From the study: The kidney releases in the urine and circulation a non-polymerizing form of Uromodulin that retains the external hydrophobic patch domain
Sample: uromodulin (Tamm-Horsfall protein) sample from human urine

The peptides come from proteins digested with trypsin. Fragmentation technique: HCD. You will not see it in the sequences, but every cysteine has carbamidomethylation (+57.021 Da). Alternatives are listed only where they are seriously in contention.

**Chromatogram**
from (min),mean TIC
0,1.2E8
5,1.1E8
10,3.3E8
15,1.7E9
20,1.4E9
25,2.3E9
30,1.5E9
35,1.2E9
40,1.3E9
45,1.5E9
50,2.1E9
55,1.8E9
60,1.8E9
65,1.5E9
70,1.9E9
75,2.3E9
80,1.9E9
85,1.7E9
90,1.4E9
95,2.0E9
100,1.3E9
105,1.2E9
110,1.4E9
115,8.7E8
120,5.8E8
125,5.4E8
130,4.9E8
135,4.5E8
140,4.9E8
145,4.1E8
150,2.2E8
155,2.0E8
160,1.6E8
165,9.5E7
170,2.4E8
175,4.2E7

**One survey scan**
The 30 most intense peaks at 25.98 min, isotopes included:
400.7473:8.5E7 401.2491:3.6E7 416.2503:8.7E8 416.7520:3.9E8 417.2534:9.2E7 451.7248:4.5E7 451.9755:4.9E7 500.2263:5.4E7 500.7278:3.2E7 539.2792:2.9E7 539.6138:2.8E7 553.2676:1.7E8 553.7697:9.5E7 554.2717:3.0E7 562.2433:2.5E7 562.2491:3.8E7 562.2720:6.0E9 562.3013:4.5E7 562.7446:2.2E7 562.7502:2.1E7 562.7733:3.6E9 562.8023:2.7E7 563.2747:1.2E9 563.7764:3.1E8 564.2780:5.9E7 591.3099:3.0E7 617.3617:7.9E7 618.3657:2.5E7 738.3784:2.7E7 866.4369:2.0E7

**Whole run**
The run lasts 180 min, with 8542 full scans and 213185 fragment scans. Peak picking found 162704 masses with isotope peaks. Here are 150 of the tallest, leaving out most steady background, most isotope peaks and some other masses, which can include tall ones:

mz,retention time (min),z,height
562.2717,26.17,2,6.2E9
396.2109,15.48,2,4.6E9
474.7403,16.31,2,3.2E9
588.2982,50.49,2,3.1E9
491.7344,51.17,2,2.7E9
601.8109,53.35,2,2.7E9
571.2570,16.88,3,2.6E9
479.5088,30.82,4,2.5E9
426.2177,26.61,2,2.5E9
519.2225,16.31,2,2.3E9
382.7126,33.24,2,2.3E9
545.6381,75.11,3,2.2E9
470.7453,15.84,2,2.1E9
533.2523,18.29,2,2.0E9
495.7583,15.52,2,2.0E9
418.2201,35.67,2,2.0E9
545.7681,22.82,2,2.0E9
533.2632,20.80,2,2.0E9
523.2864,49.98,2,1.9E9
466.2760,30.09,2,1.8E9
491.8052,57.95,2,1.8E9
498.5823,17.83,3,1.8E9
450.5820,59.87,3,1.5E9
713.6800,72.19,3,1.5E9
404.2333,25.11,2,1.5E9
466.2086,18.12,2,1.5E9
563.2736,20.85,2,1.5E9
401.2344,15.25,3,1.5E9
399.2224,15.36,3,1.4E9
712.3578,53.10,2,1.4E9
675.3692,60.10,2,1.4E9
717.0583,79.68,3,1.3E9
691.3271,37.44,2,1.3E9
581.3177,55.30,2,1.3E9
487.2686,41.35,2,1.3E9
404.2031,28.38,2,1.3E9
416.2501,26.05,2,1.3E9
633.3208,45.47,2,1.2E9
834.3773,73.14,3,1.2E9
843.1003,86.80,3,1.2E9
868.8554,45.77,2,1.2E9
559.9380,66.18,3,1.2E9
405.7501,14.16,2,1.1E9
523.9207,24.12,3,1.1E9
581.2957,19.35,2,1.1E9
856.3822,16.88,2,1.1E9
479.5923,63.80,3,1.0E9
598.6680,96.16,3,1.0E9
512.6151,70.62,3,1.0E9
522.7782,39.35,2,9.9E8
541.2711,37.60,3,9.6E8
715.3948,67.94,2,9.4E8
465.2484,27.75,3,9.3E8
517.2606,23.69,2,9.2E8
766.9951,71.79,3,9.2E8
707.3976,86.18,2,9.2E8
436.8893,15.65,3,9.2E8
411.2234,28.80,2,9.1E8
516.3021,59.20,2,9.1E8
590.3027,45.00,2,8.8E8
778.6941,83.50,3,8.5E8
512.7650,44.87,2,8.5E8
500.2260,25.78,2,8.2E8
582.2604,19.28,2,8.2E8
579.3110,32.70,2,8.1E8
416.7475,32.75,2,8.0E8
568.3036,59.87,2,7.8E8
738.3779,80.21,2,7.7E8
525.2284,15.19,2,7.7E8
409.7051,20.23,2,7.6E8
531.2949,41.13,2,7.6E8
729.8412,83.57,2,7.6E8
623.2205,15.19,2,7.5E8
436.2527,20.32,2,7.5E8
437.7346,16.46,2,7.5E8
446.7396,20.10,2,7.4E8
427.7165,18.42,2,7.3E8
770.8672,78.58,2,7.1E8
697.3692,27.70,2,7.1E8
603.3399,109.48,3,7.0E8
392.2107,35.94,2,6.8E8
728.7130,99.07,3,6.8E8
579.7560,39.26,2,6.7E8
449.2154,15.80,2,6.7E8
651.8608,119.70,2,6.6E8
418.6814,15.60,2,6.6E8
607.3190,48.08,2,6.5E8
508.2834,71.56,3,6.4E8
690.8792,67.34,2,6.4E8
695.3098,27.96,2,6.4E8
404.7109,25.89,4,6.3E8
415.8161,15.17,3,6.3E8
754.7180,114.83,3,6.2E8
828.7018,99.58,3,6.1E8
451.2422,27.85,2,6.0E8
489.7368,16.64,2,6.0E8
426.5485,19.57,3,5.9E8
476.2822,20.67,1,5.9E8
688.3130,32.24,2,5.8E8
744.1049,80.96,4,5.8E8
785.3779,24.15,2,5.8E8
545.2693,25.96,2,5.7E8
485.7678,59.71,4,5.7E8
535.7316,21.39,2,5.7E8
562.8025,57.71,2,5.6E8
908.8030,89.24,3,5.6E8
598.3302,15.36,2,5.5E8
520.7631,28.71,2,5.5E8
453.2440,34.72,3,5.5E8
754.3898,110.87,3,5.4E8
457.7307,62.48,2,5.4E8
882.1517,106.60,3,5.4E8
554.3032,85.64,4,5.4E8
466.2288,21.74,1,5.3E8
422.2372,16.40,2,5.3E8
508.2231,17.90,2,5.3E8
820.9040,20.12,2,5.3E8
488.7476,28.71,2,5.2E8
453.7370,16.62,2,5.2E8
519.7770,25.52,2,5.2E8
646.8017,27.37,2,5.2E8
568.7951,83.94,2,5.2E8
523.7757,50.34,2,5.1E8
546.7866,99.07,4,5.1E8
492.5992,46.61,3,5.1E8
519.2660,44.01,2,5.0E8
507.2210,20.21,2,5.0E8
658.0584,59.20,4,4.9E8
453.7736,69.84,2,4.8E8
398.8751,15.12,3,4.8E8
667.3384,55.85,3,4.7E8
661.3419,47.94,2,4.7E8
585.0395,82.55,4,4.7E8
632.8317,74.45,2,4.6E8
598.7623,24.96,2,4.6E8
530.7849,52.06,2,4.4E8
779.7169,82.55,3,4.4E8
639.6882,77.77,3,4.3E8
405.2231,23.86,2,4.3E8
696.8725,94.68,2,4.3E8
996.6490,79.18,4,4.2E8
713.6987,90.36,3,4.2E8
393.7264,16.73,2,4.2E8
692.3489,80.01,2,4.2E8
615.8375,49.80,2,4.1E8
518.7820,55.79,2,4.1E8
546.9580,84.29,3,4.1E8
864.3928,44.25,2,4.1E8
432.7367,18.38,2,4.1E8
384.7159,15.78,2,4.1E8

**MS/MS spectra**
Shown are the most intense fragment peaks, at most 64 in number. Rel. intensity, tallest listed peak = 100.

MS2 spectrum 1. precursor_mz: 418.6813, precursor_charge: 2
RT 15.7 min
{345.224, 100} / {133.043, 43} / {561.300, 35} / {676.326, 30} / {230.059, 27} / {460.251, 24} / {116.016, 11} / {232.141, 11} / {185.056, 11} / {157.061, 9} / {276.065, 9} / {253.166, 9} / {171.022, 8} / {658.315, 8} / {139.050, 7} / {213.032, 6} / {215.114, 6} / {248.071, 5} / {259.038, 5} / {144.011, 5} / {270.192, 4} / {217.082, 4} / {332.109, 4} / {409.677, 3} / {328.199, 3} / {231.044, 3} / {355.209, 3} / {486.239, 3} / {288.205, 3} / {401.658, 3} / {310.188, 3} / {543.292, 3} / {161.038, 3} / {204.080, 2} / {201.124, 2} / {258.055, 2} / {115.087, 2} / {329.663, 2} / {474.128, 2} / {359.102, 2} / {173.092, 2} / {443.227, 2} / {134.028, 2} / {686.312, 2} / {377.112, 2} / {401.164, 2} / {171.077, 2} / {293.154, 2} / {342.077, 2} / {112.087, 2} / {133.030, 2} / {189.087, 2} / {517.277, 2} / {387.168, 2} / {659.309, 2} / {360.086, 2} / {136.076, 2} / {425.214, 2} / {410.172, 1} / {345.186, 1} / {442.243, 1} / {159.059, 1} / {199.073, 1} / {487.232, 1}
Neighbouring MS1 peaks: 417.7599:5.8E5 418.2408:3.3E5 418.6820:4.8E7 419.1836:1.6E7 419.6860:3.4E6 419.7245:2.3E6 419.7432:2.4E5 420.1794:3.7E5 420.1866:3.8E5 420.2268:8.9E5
Ranking: {"CDSADLR": "85%", "none of these": "15%"}
Labelled peaks: {"112.087": "R-NH3 immonium", "133.043": "a1", "248.071": "a2", "258.055": "b2-H2O", "270.192": "y2-H2O", "276.065": "b2", "288.205": "y2", "329.663": "y6-H2O++", "409.677": "precursor-H2O++", "410.172": "precursor-NH3++", "543.292": "y5-H2O", "561.300": "y5", "658.315": "y6-H2O", "659.309": "y6-NH3", "676.326": "y6"}

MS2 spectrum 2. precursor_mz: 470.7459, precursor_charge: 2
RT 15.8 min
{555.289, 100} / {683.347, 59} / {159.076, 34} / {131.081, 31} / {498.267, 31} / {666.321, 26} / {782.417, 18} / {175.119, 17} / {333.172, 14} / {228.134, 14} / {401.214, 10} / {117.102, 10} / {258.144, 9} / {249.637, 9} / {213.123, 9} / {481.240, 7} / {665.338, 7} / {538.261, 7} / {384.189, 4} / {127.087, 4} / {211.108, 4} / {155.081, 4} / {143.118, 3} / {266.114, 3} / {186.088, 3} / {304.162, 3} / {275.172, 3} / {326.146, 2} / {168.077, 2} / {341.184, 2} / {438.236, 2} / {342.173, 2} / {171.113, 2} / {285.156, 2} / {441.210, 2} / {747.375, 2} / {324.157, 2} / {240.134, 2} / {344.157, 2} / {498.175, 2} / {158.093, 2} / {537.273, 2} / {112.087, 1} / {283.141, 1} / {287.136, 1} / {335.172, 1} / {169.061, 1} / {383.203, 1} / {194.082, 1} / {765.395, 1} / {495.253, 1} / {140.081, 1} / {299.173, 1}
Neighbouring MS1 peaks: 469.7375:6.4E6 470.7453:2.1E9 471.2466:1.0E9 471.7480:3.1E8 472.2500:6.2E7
Ranking: {"SAVQGPPER": "99%"}
Labelled peaks: {"112.087": "R-NH3 immonium", "127.087": "int GP-CO", "131.081": "a2", "143.118": "int AV-CO", "155.081": "int GP", "158.093": "y1-NH3", "159.076": "b2", "171.113": "int AV", "175.119": "y1", "186.088": "int QG", "228.134": "int VQ", "240.134": "b3-H2O", "249.637": "y4++", "258.144": "b3", "283.141": "int QGP", "285.156": "int VQG", "287.136": "y2-NH3", "299.173": "int AVQ", "304.162": "y2", "324.157": "int PPE", "333.172": "y6-H2O++", "383.203": "y3-H2O", "384.189": "y3-NH3", "401.214": "y3", "481.240": "y4-NH3", "498.267": "y4", "537.273": "y5-H2O", "538.261": "y5-NH3", "555.289": "y5", "665.338": "y6-H2O", "666.321": "y6-NH3", "683.347": "y6", "765.395": "y7-NH3", "782.417": "y7"}

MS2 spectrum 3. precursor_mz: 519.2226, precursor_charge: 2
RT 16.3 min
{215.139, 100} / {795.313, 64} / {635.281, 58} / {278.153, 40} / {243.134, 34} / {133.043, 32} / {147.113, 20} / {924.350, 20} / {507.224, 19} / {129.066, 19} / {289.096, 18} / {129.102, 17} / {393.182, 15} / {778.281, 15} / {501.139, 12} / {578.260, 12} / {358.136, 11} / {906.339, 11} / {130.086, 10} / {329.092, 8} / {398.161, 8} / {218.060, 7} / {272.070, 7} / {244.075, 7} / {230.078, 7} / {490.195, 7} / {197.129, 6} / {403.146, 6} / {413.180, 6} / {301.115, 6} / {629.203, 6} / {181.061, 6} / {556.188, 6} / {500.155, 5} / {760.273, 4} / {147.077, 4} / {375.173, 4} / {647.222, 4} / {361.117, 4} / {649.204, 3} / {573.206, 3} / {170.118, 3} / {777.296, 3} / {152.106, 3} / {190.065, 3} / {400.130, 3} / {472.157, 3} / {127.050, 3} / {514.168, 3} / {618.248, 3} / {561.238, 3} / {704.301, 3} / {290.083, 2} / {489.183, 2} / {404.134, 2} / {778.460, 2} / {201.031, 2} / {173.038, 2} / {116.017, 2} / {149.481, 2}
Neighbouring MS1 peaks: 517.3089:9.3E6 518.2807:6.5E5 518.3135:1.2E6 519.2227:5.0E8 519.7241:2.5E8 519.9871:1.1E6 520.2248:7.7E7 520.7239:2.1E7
Ranking: {"LECGANDMK": "99%"}
Labelled peaks: {"129.066": "int GA", "129.102": "y1-H2O", "130.086": "y1-NH3", "133.043": "C(cam) immonium", "147.113": "y1", "190.065": "int CG-CO", "215.139": "a2", "218.060": "int CG", "230.078": "int ND", "243.134": "b2", "272.070": "int EC-H2O", "278.153": "y2", "289.096": "int CGA", "290.083": "int EC", "301.115": "int AND", "358.136": "int GAND", "361.117": "int NDM", "375.173": "a3", "393.182": "y3", "398.161": "y7++", "490.195": "y4-NH3", "507.224": "y4", "561.238": "y5-NH3", "578.260": "y5", "635.281": "y6", "777.296": "y7-H2O", "778.281": "y7-NH3", "795.313": "y7", "906.339": "y8-H2O", "924.350": "y8"}

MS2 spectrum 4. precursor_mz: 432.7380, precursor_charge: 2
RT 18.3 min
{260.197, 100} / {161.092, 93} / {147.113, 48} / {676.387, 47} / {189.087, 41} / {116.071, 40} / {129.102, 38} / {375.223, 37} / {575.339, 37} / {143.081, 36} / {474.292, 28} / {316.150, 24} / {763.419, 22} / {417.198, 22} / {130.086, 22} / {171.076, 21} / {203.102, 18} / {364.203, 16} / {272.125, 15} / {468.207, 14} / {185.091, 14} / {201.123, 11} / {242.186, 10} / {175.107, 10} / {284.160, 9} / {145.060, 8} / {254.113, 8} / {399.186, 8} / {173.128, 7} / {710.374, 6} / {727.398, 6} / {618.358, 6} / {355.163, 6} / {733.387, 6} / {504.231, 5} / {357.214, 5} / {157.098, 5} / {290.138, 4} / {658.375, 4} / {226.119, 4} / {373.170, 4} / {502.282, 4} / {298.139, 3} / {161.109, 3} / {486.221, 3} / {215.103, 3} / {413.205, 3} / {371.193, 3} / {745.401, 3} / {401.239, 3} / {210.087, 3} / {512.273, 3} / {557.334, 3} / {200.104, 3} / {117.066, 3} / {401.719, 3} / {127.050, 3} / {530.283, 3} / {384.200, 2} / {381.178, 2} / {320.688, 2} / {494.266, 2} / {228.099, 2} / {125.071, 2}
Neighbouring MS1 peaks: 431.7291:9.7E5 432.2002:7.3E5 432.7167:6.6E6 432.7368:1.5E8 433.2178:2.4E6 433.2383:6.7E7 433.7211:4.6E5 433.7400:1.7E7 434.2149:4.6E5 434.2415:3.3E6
Ranking: {"TSTTVDLK": "99%"}
Labelled peaks: {"129.102": "y1-H2O", "130.086": "y1-NH3", "147.113": "y1", "161.092": "a2", "171.076": "b2-H2O", "173.128": "int TV-CO", "175.107": "int TT-CO", "185.091": "int TT-H2O", "189.087": "b2", "201.123": "int TV", "203.102": "int TT", "215.103": "int VD", "242.186": "y2-H2O", "260.197": "y2", "272.125": "b3-H2O", "290.138": "b3", "298.139": "int TVD-H2O", "316.150": "int TVD", "357.214": "y3-H2O", "373.170": "b4-H2O", "375.223": "y3", "417.198": "int TTVD", "474.292": "y4", "557.334": "y5-H2O", "575.339": "y5", "658.375": "y6-H2O", "676.387": "y6", "745.401": "y7-H2O", "763.419": "y7"}

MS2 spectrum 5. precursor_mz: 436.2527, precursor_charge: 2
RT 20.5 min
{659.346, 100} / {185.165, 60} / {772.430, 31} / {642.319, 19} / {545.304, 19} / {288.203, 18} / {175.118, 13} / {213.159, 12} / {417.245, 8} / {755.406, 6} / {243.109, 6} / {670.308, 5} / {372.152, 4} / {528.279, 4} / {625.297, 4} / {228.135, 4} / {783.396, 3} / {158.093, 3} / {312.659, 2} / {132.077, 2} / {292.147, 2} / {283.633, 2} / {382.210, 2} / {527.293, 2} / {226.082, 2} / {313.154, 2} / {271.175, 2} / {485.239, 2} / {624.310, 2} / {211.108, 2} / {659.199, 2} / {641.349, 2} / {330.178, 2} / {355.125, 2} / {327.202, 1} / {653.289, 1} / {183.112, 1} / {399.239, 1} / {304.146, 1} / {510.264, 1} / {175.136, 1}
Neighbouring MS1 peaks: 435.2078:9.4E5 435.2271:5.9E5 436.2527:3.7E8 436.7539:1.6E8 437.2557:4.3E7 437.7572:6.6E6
Ranking: {"VLNQELR": "99%"}
Labelled peaks: {"158.093": "y1-NH3", "175.118": "y1", "185.165": "a2", "213.159": "b2", "228.135": "int LN", "243.109": "int NQ", "271.175": "y2-NH3", "288.203": "y2", "327.202": "b3", "330.178": "y5++", "372.152": "int NQE", "399.239": "y3-H2O", "417.245": "y3", "527.293": "y4-H2O", "528.279": "y4-NH3", "545.304": "y4", "642.319": "y5-NH3", "659.346": "y5", "755.406": "y6-NH3", "772.430": "y6"}

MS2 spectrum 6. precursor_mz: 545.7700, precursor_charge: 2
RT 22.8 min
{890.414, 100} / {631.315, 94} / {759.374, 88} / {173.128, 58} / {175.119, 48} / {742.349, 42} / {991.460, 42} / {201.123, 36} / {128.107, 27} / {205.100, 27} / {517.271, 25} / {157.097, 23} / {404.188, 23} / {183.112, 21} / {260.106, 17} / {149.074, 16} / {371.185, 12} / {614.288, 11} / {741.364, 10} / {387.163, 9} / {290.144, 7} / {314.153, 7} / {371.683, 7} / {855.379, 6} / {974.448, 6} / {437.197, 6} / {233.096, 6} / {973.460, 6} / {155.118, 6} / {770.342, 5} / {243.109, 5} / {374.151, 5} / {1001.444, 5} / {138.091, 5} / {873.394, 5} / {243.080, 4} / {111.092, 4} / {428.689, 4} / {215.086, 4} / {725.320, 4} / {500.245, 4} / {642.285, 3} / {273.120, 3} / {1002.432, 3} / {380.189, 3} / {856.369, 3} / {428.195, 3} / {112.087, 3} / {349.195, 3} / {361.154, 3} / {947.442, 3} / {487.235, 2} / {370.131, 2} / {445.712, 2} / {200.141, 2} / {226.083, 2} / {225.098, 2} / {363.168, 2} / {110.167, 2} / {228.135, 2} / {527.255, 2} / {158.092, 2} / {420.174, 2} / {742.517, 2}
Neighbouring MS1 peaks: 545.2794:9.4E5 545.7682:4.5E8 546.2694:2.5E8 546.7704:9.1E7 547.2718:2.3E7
Ranking: {"VTMQNLNDR": "99%"}
Labelled peaks: {"112.087": "R-NH3 immonium", "158.092": "y1-NH3", "173.128": "a2", "175.119": "y1", "183.112": "b2-H2O", "200.141": "int NL-CO", "201.123": "b2", "205.100": "int TM-CO", "215.086": "int TM-H2O", "228.135": "int NL", "233.096": "int TM", "243.109": "int QN", "260.106": "int MQ", "273.120": "y2-NH3", "290.144": "y2", "314.153": "b3-H2O", "361.154": "int TMQ", "371.185": "y6-H2O++", "374.151": "int MQN", "380.189": "y6++", "387.163": "y3-NH3", "404.188": "y3", "437.197": "y7-NH3++", "445.712": "y7++", "487.235": "int MQNL", "500.245": "y4-NH3", "517.271": "y4", "614.288": "y5-NH3", "631.315": "y5", "741.364": "y6-H2O", "742.349": "y6-NH3", "759.374": "y6", "873.394": "y7-NH3", "890.414": "y7", "991.460": "y8"}

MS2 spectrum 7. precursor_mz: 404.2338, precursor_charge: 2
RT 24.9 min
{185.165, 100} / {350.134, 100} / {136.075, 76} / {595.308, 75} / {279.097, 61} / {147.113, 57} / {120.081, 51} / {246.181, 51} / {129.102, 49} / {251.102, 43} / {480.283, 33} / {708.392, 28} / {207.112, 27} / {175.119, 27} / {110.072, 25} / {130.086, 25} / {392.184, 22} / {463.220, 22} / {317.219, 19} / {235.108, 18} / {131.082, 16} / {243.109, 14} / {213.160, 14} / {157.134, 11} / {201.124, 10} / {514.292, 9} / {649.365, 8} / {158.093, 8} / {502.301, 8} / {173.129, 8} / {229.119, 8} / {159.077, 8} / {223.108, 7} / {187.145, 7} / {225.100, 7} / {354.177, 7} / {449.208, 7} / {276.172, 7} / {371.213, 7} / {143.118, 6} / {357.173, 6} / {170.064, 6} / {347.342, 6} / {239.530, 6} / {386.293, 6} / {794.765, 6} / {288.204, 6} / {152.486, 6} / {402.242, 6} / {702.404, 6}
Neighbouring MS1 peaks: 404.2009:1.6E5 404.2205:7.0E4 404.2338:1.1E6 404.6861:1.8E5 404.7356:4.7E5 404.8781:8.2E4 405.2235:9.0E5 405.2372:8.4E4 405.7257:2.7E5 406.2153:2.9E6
Ranking: {"VIDYAVK": "99%"}
Labelled peaks: {"129.102": "y1-H2O", "130.086": "y1-NH3", "136.075": "Y immonium", "147.113": "y1", "185.165": "a2", "201.124": "int ID-CO", "207.112": "int YA-CO", "213.160": "b2", "229.119": "int ID", "235.108": "int YA", "246.181": "y2", "251.102": "int DY-CO", "279.097": "int DY", "317.219": "y3", "350.134": "int DYA", "392.184": "int IDY", "463.220": "int IDYA", "480.283": "y4", "595.308": "y5", "708.392": "y6"}

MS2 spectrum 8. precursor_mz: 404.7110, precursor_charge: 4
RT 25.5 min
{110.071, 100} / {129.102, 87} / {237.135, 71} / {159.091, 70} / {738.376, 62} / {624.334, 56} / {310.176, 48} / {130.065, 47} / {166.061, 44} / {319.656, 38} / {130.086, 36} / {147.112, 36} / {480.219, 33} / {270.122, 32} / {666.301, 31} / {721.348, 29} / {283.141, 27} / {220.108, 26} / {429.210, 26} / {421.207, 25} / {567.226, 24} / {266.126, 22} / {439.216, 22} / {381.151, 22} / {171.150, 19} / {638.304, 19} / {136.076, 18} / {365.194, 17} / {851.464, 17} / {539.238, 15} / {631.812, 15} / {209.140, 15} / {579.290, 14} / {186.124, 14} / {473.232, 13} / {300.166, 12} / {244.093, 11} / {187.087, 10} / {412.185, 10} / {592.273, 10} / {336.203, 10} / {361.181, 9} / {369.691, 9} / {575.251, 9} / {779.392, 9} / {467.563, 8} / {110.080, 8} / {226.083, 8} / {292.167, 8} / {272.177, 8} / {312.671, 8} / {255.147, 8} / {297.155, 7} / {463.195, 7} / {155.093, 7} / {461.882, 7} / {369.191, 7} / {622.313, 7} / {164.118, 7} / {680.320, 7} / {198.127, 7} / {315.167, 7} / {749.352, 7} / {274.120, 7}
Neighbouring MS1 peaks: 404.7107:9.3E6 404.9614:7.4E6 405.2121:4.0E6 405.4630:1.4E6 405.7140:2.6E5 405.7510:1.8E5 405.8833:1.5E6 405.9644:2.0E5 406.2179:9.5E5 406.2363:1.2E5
Ranking: {"VVHQDWLNGKEYK": "99%"}
Labelled peaks: {"110.071": "H immonium", "129.102": "y1-H2O", "130.086": "y1-NH3", "136.076": "Y immonium", "147.112": "y1", "159.091": "W immonium", "171.150": "a2", "186.124": "int GK", "209.140": "int VH-CO", "237.135": "int VH", "244.093": "int QD", "266.126": "int HQ", "292.167": "y2-H2O", "297.155": "int GKE-H2O", "300.166": "int NGK", "310.176": "y2", "312.671": "y5++", "315.167": "int GKE", "336.203": "b3", "361.181": "y6-NH3++", "365.194": "int VHQ", "369.691": "y6++", "381.151": "int HQD", "421.207": "y3-H2O", "429.210": "int NGKE", "439.216": "y3", "473.232": "y11+++", "480.219": "int VHQD", "567.226": "int HQDW", "579.290": "b5", "624.334": "y5", "631.812": "y10-H2O++", "721.348": "y6-NH3", "738.376": "y6", "851.464": "y7"}

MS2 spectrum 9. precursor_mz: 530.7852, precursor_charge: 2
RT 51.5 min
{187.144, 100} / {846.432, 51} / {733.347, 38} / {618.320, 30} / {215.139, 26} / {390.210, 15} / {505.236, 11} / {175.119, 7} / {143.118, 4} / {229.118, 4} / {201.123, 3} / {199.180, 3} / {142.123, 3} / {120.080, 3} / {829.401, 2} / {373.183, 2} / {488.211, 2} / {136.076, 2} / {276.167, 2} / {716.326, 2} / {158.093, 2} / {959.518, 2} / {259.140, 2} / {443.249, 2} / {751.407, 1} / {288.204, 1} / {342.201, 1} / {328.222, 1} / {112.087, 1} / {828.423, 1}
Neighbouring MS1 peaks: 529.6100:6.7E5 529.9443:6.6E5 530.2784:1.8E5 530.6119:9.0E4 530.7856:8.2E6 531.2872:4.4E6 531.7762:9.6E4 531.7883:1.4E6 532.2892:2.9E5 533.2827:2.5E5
Ranking: {"TLLDIDNTR": "99%"}
Labelled peaks: {"112.087": "R-NH3 immonium", "158.093": "y1-NH3", "175.119": "y1", "187.144": "a2", "201.123": "int LD-CO", "215.139": "b2", "229.118": "int LD", "259.140": "y2-NH3", "276.167": "y2", "328.222": "b3", "342.201": "int LLD", "373.183": "y3-NH3", "390.210": "y3", "443.249": "b4", "488.211": "y4-NH3", "505.236": "y4", "618.320": "y5", "716.326": "y6-NH3", "733.347": "y6", "828.423": "y7-H2O", "829.401": "y7-NH3", "846.432": "y7", "959.518": "y8"}

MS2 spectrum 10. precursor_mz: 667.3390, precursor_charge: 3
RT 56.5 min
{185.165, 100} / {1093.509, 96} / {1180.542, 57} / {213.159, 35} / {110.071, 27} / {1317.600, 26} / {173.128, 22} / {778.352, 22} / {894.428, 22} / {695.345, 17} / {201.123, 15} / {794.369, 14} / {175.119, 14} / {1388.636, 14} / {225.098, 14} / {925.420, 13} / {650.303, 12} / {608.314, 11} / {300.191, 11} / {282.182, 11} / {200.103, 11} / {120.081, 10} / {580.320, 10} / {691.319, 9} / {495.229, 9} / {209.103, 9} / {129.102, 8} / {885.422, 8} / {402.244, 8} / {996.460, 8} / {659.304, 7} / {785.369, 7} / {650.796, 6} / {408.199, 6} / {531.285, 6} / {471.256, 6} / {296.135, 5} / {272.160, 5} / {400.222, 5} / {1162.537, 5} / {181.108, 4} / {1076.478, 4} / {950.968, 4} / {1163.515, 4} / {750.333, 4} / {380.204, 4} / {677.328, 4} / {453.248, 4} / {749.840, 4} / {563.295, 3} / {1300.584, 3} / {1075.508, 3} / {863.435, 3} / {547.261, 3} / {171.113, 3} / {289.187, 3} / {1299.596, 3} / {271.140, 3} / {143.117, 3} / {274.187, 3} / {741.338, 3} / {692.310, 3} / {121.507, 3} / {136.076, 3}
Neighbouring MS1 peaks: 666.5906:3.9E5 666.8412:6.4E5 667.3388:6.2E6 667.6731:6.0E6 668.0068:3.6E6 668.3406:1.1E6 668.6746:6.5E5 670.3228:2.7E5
Ranking: {"VLSIAQAHSPAFSCEQVR": "99%"}
Labelled peaks: {"110.071": "H immonium", "120.081": "F immonium", "173.128": "int LS-CO", "175.119": "y1", "181.108": "int AH-CO", "185.165": "a2", "200.103": "int AQ", "201.123": "int LS", "209.103": "int AH", "213.159": "b2", "225.098": "int HS", "271.140": "int AQA", "272.160": "int SIA", "274.187": "y2", "282.182": "b3-H2O", "296.135": "int AHS", "300.191": "b3", "400.222": "int SIAQ", "402.244": "y3", "408.199": "int AQAH", "531.285": "y4", "547.261": "y9++", "650.303": "y11-H2O++", "650.796": "y11-NH3++", "659.304": "y11++", "691.319": "y5", "749.840": "y13-H2O++", "750.333": "y13-NH3++", "778.352": "y6", "785.369": "y14-H2O++", "794.369": "y14++", "885.422": "y16-H2O++", "894.428": "y16++", "925.420": "y7", "950.968": "y17++", "996.460": "y8", "1075.508": "y9-H2O", "1076.478": "y9-NH3", "1093.509": "y9", "1162.537": "y10-H2O", "1163.515": "y10-NH3", "1180.542": "y10", "1299.596": "y11-H2O", "1300.584": "y11-NH3", "1317.600": "y11", "1388.636": "y12"}

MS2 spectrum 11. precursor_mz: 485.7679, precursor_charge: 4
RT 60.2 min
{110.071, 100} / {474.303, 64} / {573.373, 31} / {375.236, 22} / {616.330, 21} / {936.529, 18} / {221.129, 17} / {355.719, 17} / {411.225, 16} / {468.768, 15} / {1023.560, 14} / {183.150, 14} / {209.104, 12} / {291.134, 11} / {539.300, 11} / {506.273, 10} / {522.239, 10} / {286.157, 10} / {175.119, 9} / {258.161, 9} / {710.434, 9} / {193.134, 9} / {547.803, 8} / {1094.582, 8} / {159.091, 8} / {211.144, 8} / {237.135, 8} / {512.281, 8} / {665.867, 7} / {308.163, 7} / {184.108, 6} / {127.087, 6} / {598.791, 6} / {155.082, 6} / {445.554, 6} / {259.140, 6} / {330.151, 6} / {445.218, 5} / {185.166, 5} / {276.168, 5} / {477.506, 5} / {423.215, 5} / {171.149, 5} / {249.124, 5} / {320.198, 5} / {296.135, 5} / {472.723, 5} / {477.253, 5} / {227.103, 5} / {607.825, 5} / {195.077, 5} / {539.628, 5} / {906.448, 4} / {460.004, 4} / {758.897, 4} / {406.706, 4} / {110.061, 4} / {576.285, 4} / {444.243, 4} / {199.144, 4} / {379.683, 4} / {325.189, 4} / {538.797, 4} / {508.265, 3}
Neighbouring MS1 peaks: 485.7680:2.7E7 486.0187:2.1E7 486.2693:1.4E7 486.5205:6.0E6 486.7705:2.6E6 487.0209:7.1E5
Ranking: {"NPLVWVHASPEHVVVTR": "99%"}
Labelled peaks: {"110.071": "H immonium", "159.091": "W immonium", "171.149": "int VV-CO", "175.119": "y1", "183.150": "int PL-CO", "184.108": "a2", "195.077": "b2-NH3", "199.144": "int VV", "209.104": "int HA", "211.144": "int PL", "227.103": "int PE", "237.135": "int VH", "258.161": "y2-H2O", "259.140": "y2-NH3", "276.168": "y2", "286.157": "int VW", "296.135": "int HAS", "308.163": "b3-NH3", "325.189": "b3", "355.719": "y6++", "375.236": "y3", "411.225": "y11+++", "423.215": "int WVH", "444.243": "y12+++", "468.768": "y8++", "474.303": "y4", "506.273": "y13+++", "512.281": "y9++", "538.797": "y10-H2O++", "539.300": "y14+++", "547.803": "y10++", "573.373": "y5", "607.825": "y11-NH3++", "616.330": "y11++", "665.867": "y12++", "710.434": "y6", "936.529": "y8", "1023.560": "y9"}

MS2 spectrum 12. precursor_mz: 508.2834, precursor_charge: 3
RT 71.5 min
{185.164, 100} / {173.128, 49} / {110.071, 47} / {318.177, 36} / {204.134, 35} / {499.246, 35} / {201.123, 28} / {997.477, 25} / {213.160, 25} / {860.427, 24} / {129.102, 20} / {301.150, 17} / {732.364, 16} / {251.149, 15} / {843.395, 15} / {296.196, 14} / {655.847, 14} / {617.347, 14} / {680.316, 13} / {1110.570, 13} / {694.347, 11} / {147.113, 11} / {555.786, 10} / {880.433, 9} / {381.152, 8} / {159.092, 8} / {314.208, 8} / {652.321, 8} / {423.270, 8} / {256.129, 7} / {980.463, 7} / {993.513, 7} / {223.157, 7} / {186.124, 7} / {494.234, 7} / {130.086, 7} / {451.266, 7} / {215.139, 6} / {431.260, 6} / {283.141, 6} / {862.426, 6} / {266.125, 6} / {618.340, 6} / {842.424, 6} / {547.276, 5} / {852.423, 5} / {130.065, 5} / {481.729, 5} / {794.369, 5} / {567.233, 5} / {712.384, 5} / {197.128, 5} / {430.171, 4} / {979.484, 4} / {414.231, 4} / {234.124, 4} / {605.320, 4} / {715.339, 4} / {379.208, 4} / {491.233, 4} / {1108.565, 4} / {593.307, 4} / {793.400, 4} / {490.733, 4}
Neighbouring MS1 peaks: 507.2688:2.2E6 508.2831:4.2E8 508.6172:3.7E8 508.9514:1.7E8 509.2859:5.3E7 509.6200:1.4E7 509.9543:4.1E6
Ranking: {"VLTVLHQDWLNGK": "99%"}
Labelled peaks: {"110.071": "H immonium", "129.102": "y1-H2O", "130.086": "y1-NH3", "147.113": "y1", "159.092": "W immonium", "173.128": "int TV-CO", "185.164": "a2", "186.124": "y2-H2O", "197.128": "int LT-H2O", "201.123": "int TV", "204.134": "y2", "213.160": "b2", "215.139": "int LT", "223.157": "int LH-CO", "251.149": "int LH", "266.125": "int HQ", "296.196": "b3-H2O", "301.150": "y3-NH3", "314.208": "b3", "318.177": "y3", "379.208": "int LHQ", "381.152": "int HQD", "414.231": "y4-NH3", "430.171": "int QDW", "431.260": "y4", "451.266": "int TVLH", "490.733": "y8-NH3++", "491.233": "y8-NH3++ M+1", "494.234": "int LHQD", "499.246": "y8++", "547.276": "y9-NH3++", "555.786": "y9++", "567.233": "int HQDW", "605.320": "y10++", "617.347": "y5", "655.847": "y11++", "712.384": "y12++", "715.339": "y6-NH3", "732.364": "y6", "842.424": "y7-H2O", "843.395": "y7-NH3", "860.427": "y7", "979.484": "y8-H2O", "980.463": "y8-NH3", "997.477": "y8", "1110.570": "y9"}

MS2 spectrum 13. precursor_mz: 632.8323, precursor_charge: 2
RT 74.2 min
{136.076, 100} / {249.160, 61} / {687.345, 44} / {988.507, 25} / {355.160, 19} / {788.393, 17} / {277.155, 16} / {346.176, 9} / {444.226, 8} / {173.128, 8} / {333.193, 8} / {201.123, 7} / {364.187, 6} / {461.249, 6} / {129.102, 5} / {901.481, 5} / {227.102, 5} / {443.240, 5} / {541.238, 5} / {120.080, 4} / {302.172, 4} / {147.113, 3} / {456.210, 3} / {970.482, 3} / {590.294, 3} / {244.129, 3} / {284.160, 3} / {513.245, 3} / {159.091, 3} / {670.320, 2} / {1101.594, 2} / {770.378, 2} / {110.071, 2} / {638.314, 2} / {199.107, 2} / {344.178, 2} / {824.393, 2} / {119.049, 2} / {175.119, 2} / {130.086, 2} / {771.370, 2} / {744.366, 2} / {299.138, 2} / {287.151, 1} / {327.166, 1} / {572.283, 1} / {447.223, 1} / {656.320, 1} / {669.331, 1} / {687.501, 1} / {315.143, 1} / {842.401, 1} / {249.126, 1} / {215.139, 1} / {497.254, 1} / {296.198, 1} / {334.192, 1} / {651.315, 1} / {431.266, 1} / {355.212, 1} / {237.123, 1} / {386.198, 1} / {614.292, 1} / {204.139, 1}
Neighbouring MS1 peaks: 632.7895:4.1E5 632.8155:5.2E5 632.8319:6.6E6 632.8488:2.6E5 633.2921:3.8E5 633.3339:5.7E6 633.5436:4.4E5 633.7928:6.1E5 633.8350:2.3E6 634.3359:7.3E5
Ranking: {"YLSLTPEQWK": "99%"}
Labelled peaks: {"129.102": "y1-H2O", "130.086": "y1-NH3", "136.076": "Y immonium", "147.113": "y1", "159.091": "W immonium", "173.128": "int LS-CO", "199.107": "int TP", "201.123": "int LS", "215.139": "int LT", "227.102": "int PE", "249.160": "a2", "277.155": "b2", "284.160": "int SLT-H2O", "287.151": "int QW-CO", "302.172": "int SLT", "315.143": "int QW", "333.193": "y2", "344.178": "y5++", "346.176": "b3-H2O", "355.160": "int PEQ", "364.187": "b3", "443.240": "y3-H2O", "444.226": "y3-NH3", "456.210": "int TPEQ", "461.249": "y3", "541.238": "int PEQW", "572.283": "y4-H2O", "590.294": "y4", "669.331": "y5-H2O", "670.320": "y5-NH3", "687.345": "y5", "770.378": "y6-H2O", "771.370": "y6-NH3", "788.393": "y6", "901.481": "y7", "988.507": "y8", "1101.594": "y9"}

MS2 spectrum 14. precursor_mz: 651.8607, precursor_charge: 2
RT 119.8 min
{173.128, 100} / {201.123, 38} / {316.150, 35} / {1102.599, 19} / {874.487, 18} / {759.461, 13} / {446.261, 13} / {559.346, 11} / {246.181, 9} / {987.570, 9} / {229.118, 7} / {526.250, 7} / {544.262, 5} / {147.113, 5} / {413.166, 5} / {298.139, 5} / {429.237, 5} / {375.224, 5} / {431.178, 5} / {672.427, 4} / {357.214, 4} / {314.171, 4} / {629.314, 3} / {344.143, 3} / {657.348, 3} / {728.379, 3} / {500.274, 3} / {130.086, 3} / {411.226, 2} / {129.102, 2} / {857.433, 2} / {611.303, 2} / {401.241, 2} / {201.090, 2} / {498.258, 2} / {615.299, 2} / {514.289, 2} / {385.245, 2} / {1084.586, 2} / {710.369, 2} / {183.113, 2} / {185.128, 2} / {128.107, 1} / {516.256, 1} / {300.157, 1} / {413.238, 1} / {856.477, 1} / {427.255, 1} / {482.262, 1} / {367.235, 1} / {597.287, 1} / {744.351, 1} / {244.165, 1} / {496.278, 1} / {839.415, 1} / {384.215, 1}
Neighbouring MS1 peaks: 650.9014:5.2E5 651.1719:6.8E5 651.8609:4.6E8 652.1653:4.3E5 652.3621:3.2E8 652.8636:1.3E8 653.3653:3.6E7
Ranking: {"SLDLDSIIAEVK": "99%"}
Labelled peaks: {"129.102": "y1-H2O", "130.086": "y1-NH3", "147.113": "y1", "173.128": "a2", "183.113": "b2-H2O", "185.128": "int IA", "201.123": "b2", "229.118": "int LD", "246.181": "y2", "298.139": "b3-H2O", "300.157": "int AEV", "314.171": "int IAE", "316.150": "b3", "344.143": "int DLD", "357.214": "y3-H2O", "375.224": "y3", "385.245": "int SIIA", "401.241": "a4", "411.226": "b4-H2O", "413.238": "int IAEV", "427.255": "int IIAE", "429.237": "b4", "431.178": "int DLDS", "446.261": "y4", "526.250": "b5-H2O", "544.262": "b5", "559.346": "y5", "672.427": "y6", "759.461": "y7", "856.477": "y8-H2O", "874.487": "y8", "987.570": "y9", "1084.586": "y10-H2O", "1102.599": "y10"}

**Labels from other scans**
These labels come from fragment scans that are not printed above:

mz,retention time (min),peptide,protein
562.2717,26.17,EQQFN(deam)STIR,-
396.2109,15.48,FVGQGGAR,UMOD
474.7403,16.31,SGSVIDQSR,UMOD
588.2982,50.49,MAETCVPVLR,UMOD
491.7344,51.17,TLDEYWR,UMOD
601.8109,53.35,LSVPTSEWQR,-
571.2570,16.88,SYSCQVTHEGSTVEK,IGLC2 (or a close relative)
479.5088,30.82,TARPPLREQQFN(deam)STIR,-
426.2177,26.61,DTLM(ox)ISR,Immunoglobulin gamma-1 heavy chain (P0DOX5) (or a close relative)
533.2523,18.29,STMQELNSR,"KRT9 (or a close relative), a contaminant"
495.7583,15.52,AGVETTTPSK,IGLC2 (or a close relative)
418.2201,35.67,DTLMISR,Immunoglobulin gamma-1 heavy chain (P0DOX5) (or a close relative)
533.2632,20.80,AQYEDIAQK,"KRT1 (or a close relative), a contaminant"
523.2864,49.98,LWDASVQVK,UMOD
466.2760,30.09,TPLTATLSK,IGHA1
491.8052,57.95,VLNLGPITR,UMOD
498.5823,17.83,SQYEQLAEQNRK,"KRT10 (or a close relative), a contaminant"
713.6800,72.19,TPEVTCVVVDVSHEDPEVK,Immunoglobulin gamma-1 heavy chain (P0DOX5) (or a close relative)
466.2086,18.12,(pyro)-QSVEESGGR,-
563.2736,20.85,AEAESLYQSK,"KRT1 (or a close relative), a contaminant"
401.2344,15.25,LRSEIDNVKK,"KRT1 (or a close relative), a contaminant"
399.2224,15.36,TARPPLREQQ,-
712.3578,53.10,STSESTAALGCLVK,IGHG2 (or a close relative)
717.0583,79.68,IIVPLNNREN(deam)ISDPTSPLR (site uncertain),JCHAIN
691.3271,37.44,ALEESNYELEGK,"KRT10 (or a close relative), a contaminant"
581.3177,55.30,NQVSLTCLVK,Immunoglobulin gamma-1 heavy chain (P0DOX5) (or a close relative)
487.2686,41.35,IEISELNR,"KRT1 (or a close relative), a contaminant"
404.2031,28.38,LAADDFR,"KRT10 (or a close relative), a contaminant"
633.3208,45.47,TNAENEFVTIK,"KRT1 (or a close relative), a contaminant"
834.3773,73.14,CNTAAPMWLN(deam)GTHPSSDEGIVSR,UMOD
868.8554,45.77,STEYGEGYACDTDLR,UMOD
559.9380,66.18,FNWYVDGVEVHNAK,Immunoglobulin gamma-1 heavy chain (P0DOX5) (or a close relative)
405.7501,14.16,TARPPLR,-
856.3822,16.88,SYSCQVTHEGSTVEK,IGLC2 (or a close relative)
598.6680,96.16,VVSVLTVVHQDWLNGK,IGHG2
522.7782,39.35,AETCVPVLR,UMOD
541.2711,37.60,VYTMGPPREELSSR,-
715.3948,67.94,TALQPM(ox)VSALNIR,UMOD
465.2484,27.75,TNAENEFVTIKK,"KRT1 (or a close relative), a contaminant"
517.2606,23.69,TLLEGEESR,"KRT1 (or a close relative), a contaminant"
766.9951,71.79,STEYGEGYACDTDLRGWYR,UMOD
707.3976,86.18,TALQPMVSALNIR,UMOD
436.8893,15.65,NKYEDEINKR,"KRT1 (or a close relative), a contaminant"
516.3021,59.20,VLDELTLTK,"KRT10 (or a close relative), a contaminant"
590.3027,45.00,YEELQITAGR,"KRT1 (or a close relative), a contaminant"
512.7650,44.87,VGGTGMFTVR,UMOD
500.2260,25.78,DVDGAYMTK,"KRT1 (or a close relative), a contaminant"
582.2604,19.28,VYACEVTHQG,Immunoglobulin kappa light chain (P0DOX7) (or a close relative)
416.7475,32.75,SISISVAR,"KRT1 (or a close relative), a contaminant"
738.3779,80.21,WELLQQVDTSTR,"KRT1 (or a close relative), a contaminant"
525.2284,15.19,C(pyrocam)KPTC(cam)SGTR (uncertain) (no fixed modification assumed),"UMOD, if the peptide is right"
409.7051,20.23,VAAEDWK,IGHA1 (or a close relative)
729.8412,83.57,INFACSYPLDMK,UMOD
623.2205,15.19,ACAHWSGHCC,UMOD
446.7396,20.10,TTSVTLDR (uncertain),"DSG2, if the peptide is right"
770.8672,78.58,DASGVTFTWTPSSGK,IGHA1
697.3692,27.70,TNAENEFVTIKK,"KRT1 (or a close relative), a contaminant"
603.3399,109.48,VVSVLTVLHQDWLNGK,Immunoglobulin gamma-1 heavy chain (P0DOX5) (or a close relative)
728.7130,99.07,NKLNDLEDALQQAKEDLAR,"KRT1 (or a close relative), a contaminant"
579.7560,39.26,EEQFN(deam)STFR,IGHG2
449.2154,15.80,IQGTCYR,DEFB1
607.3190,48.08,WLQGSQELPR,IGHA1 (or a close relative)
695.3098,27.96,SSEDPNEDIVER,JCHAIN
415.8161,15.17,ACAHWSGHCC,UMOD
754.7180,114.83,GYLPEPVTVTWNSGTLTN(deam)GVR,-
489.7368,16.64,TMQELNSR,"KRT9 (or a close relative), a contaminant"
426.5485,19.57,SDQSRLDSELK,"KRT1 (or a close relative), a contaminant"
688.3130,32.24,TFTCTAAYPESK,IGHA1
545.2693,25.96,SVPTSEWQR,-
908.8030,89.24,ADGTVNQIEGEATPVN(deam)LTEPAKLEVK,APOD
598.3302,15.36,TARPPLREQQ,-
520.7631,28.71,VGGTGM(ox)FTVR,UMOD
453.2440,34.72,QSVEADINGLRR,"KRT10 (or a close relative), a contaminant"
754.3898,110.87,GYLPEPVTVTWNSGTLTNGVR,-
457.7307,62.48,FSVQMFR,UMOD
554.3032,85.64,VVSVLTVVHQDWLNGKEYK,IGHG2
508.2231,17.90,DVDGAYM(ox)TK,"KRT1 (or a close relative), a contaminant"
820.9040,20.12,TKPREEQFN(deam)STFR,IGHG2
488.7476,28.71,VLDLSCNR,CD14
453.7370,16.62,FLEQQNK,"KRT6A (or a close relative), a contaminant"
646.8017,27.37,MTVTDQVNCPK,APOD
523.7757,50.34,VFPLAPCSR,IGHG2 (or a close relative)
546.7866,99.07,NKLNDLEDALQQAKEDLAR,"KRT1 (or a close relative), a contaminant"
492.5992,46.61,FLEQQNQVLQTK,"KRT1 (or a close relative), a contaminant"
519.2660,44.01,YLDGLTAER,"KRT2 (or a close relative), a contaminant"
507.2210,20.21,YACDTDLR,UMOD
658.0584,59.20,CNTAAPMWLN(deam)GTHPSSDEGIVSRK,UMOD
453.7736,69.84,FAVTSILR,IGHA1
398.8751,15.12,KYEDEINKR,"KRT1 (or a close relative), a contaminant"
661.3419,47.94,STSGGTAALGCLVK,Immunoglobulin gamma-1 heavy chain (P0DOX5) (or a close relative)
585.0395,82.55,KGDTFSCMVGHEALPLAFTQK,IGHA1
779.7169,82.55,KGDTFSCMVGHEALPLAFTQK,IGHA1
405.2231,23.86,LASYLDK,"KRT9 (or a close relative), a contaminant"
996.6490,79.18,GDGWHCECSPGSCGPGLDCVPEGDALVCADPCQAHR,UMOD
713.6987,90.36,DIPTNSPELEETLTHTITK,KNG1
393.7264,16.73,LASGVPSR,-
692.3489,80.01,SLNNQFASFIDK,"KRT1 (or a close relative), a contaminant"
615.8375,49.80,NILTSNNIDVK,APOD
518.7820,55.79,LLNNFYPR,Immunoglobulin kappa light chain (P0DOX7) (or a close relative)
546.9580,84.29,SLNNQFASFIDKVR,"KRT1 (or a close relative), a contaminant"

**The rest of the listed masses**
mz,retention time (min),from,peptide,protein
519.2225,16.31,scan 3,LECGANDMK,UMOD
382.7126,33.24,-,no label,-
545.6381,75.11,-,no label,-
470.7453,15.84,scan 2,SAVQGPPER,IGHA1 (or a close relative)
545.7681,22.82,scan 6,VTMQNLNDR,"KRT10 (or a close relative), a contaminant"
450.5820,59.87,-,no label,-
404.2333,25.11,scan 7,VIDYAVK,ETFB
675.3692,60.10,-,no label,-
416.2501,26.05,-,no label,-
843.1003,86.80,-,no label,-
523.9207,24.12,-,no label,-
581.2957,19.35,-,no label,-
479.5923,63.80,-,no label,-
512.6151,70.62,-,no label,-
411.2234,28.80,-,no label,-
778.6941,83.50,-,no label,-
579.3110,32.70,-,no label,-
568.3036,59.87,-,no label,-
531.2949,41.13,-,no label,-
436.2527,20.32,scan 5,VLNQELR,APOD
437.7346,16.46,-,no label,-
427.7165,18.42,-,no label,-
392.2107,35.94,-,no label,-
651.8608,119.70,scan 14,SLDLDSIIAEVK,"KRT1 (or a close relative), a contaminant"
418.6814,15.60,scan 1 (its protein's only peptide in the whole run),CDSADLR,BCLAF1 (rests on one peptide)
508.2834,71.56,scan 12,VLTVLHQDWLNGK,Immunoglobulin gamma-1 heavy chain (P0DOX5) (or a close relative)
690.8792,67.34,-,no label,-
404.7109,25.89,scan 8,VVHQDWLNGKEYK,IGHG2
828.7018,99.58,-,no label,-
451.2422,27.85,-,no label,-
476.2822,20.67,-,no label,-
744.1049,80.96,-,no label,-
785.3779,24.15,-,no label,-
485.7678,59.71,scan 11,NPLVWVHASPEHVVVTR,ITIH4
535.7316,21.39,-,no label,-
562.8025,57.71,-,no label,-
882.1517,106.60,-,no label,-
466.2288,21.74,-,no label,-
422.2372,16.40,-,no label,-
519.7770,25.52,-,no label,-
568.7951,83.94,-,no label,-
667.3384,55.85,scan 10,VLSIAQAHSPAFSCEQVR,CD14
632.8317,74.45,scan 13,YLSLTPEQWK,IGLC2 (or a close relative)
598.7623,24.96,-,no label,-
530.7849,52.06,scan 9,TLLDIDNTR,"KRT9 (or a close relative), a contaminant"
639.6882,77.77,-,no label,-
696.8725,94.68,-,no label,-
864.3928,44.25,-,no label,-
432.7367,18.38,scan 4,TSTTVDLK,-
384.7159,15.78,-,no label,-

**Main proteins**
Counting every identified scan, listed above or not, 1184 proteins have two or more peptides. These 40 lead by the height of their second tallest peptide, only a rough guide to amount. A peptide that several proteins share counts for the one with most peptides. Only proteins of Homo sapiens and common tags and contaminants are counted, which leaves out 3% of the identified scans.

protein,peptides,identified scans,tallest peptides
"Uromodulin (UMOD, P07911)",199,2942,4.6E9 3.2E9 3.1E9
"Immunoglobulin lambda constant 2 (IGLC2, P0DOY2) (or a close relative)",49,221,2.6E9 2.0E9 4.6E8
"Keratin, type I cytoskeletal 10 (KRT10, P13645), a common contaminant",147,759,2.0E9 1.8E9 1.3E9
"Immunoglobulin heavy constant alpha 1 (IGHA1, P01876)",98,553,2.1E9 1.8E9 7.6E8
"Keratin, type II cytoskeletal 1 (KRT1, P04264), a common contaminant",225,2152,2.0E9 1.5E9 1.5E9
Immunoglobulin gamma-1 heavy chain (P0DOX5),139,1101,2.5E9 1.5E9 1.3E9
"Immunoglobulin heavy constant gamma 2 (IGHG2, P01859)",71,1101,1.4E9 1.0E9 6.7E8
"Immunoglobulin J chain (JCHAIN, P01591)",34,101,1.3E9 6.4E8 2.5E8
"Keratin, type I cytoskeletal 9 (KRT9, P35527), a common contaminant",157,1625,2.0E9 6.0E8 4.9E8
"Apolipoprotein D (APOD, P05090)",40,208,7.5E8 5.6E8 5.2E8
"Keratin, type II cytoskeletal 2 epidermal (KRT2, P35908), a common contaminant",152,757,8.8E8 5.0E8 4.4E8
"Monocyte differentiation antigen CD14 (CD14, P08571)",136,427,5.2E8 4.7E8 3.8E8
Immunoglobulin kappa light chain (P0DOX7),66,557,8.2E8 4.1E8 3.2E8
"Kininogen-1 (KNG1, P01042)",102,331,4.2E8 3.9E8 3.6E8
"Polymeric immunoglobulin receptor (PIGR, P01833)",162,542,5.0E8 3.4E8 2.8E8
"Basement membrane-specific heparan sulfate proteoglycan core protein (HSPG2, P98160)",86,181,2.1E8 2.1E8 1.9E8
"Gelsolin (GSN, P06396)",94,231,2.9E8 2.0E8 1.5E8
"Hemoglobin subunit beta (HBB, P68871)",59,168,3.9E8 2.0E8 1.5E8
"Keratin, type I cytoskeletal 14 (KRT14, P02533), a common contaminant",80,309,2.1E8 1.9E8 1.5E8
"Mannan-binding lectin serine protease 2 (MASP2, O00187)",58,261,2.3E8 1.9E8 1.2E8
"Alpha-2-HS-glycoprotein (AHSG, P02765)",42,229,2.6E8 1.9E8 1.7E8
"Plasma serine protease inhibitor (SERPINA5, P05154)",76,249,2.6E8 1.8E8 1.7E8
"Trypsin (P00761, Sus scrofa), a common contaminant",23,58,2.8E8 1.5E8 8.2E7
"Keratin, type II cytoskeletal 5 (KRT5, P13647), a common contaminant",65,184,1.7E8 1.4E8 7.3E7
"Keratin, type II cytoskeletal 6A (KRT6A, P02538), a common contaminant",81,180,5.2E8 1.4E8 1.4E8
"Plasma protease C1 inhibitor (SERPING1, P05155)",64,165,3.0E8 1.4E8 7.5E7
"Ganglioside GM2 activator (GM2A, P17900)",32,114,1.9E8 1.4E8 1.3E8
"Actin, cytoplasmic 2 (ACTG1, P63261)",65,290,3.2E8 1.3E8 1.1E8
"Inter-alpha-trypsin inhibitor heavy chain H4 (ITIH4, Q14624)",105,456,5.7E8 1.2E8 1.1E8
"Alpha-1-antitrypsin (SERPINA1, P01009)",93,235,1.8E8 1.2E8 9.0E7
"Clusterin (CLU, P10909)",68,198,1.3E8 1.2E8 5.9E7
"Immunoglobulin G-binding protein A (spa, P38507, Staphylococcus aureus), a common contaminant",45,88,2.6E8 1.2E8 5.9E7
"Napsin-A (NAPSA, O96009)",36,70,1.5E8 1.2E8 8.7E7
"Beta-defensin 1 (DEFB1, P60022)",14,27,6.7E8 1.2E8 4.2E7
"Collagen alpha-1(VI) chain (COL6A1, P12109)",120,286,2.6E8 1.0E8 9.5E7
"Keratin, type I cytoskeletal 16 (KRT16, P08779), a common contaminant",47,170,1.3E8 1.0E8 8.6E7
"Collagen alpha-1(XV) chain (COL15A1, P39059)",25,67,2.2E8 9.9E7 2.9E7
"Complement C4-B (C4B, P0C0L5)",105,197,1.7E8 9.7E7 2.8E7
"Resistin (RETN, Q9HD89)",26,72,1.3E8 9.7E7 6.5E7
"Pro-epidermal growth factor (EGF, P01133)",127,355,1.4E8 9.6E7 9.5E7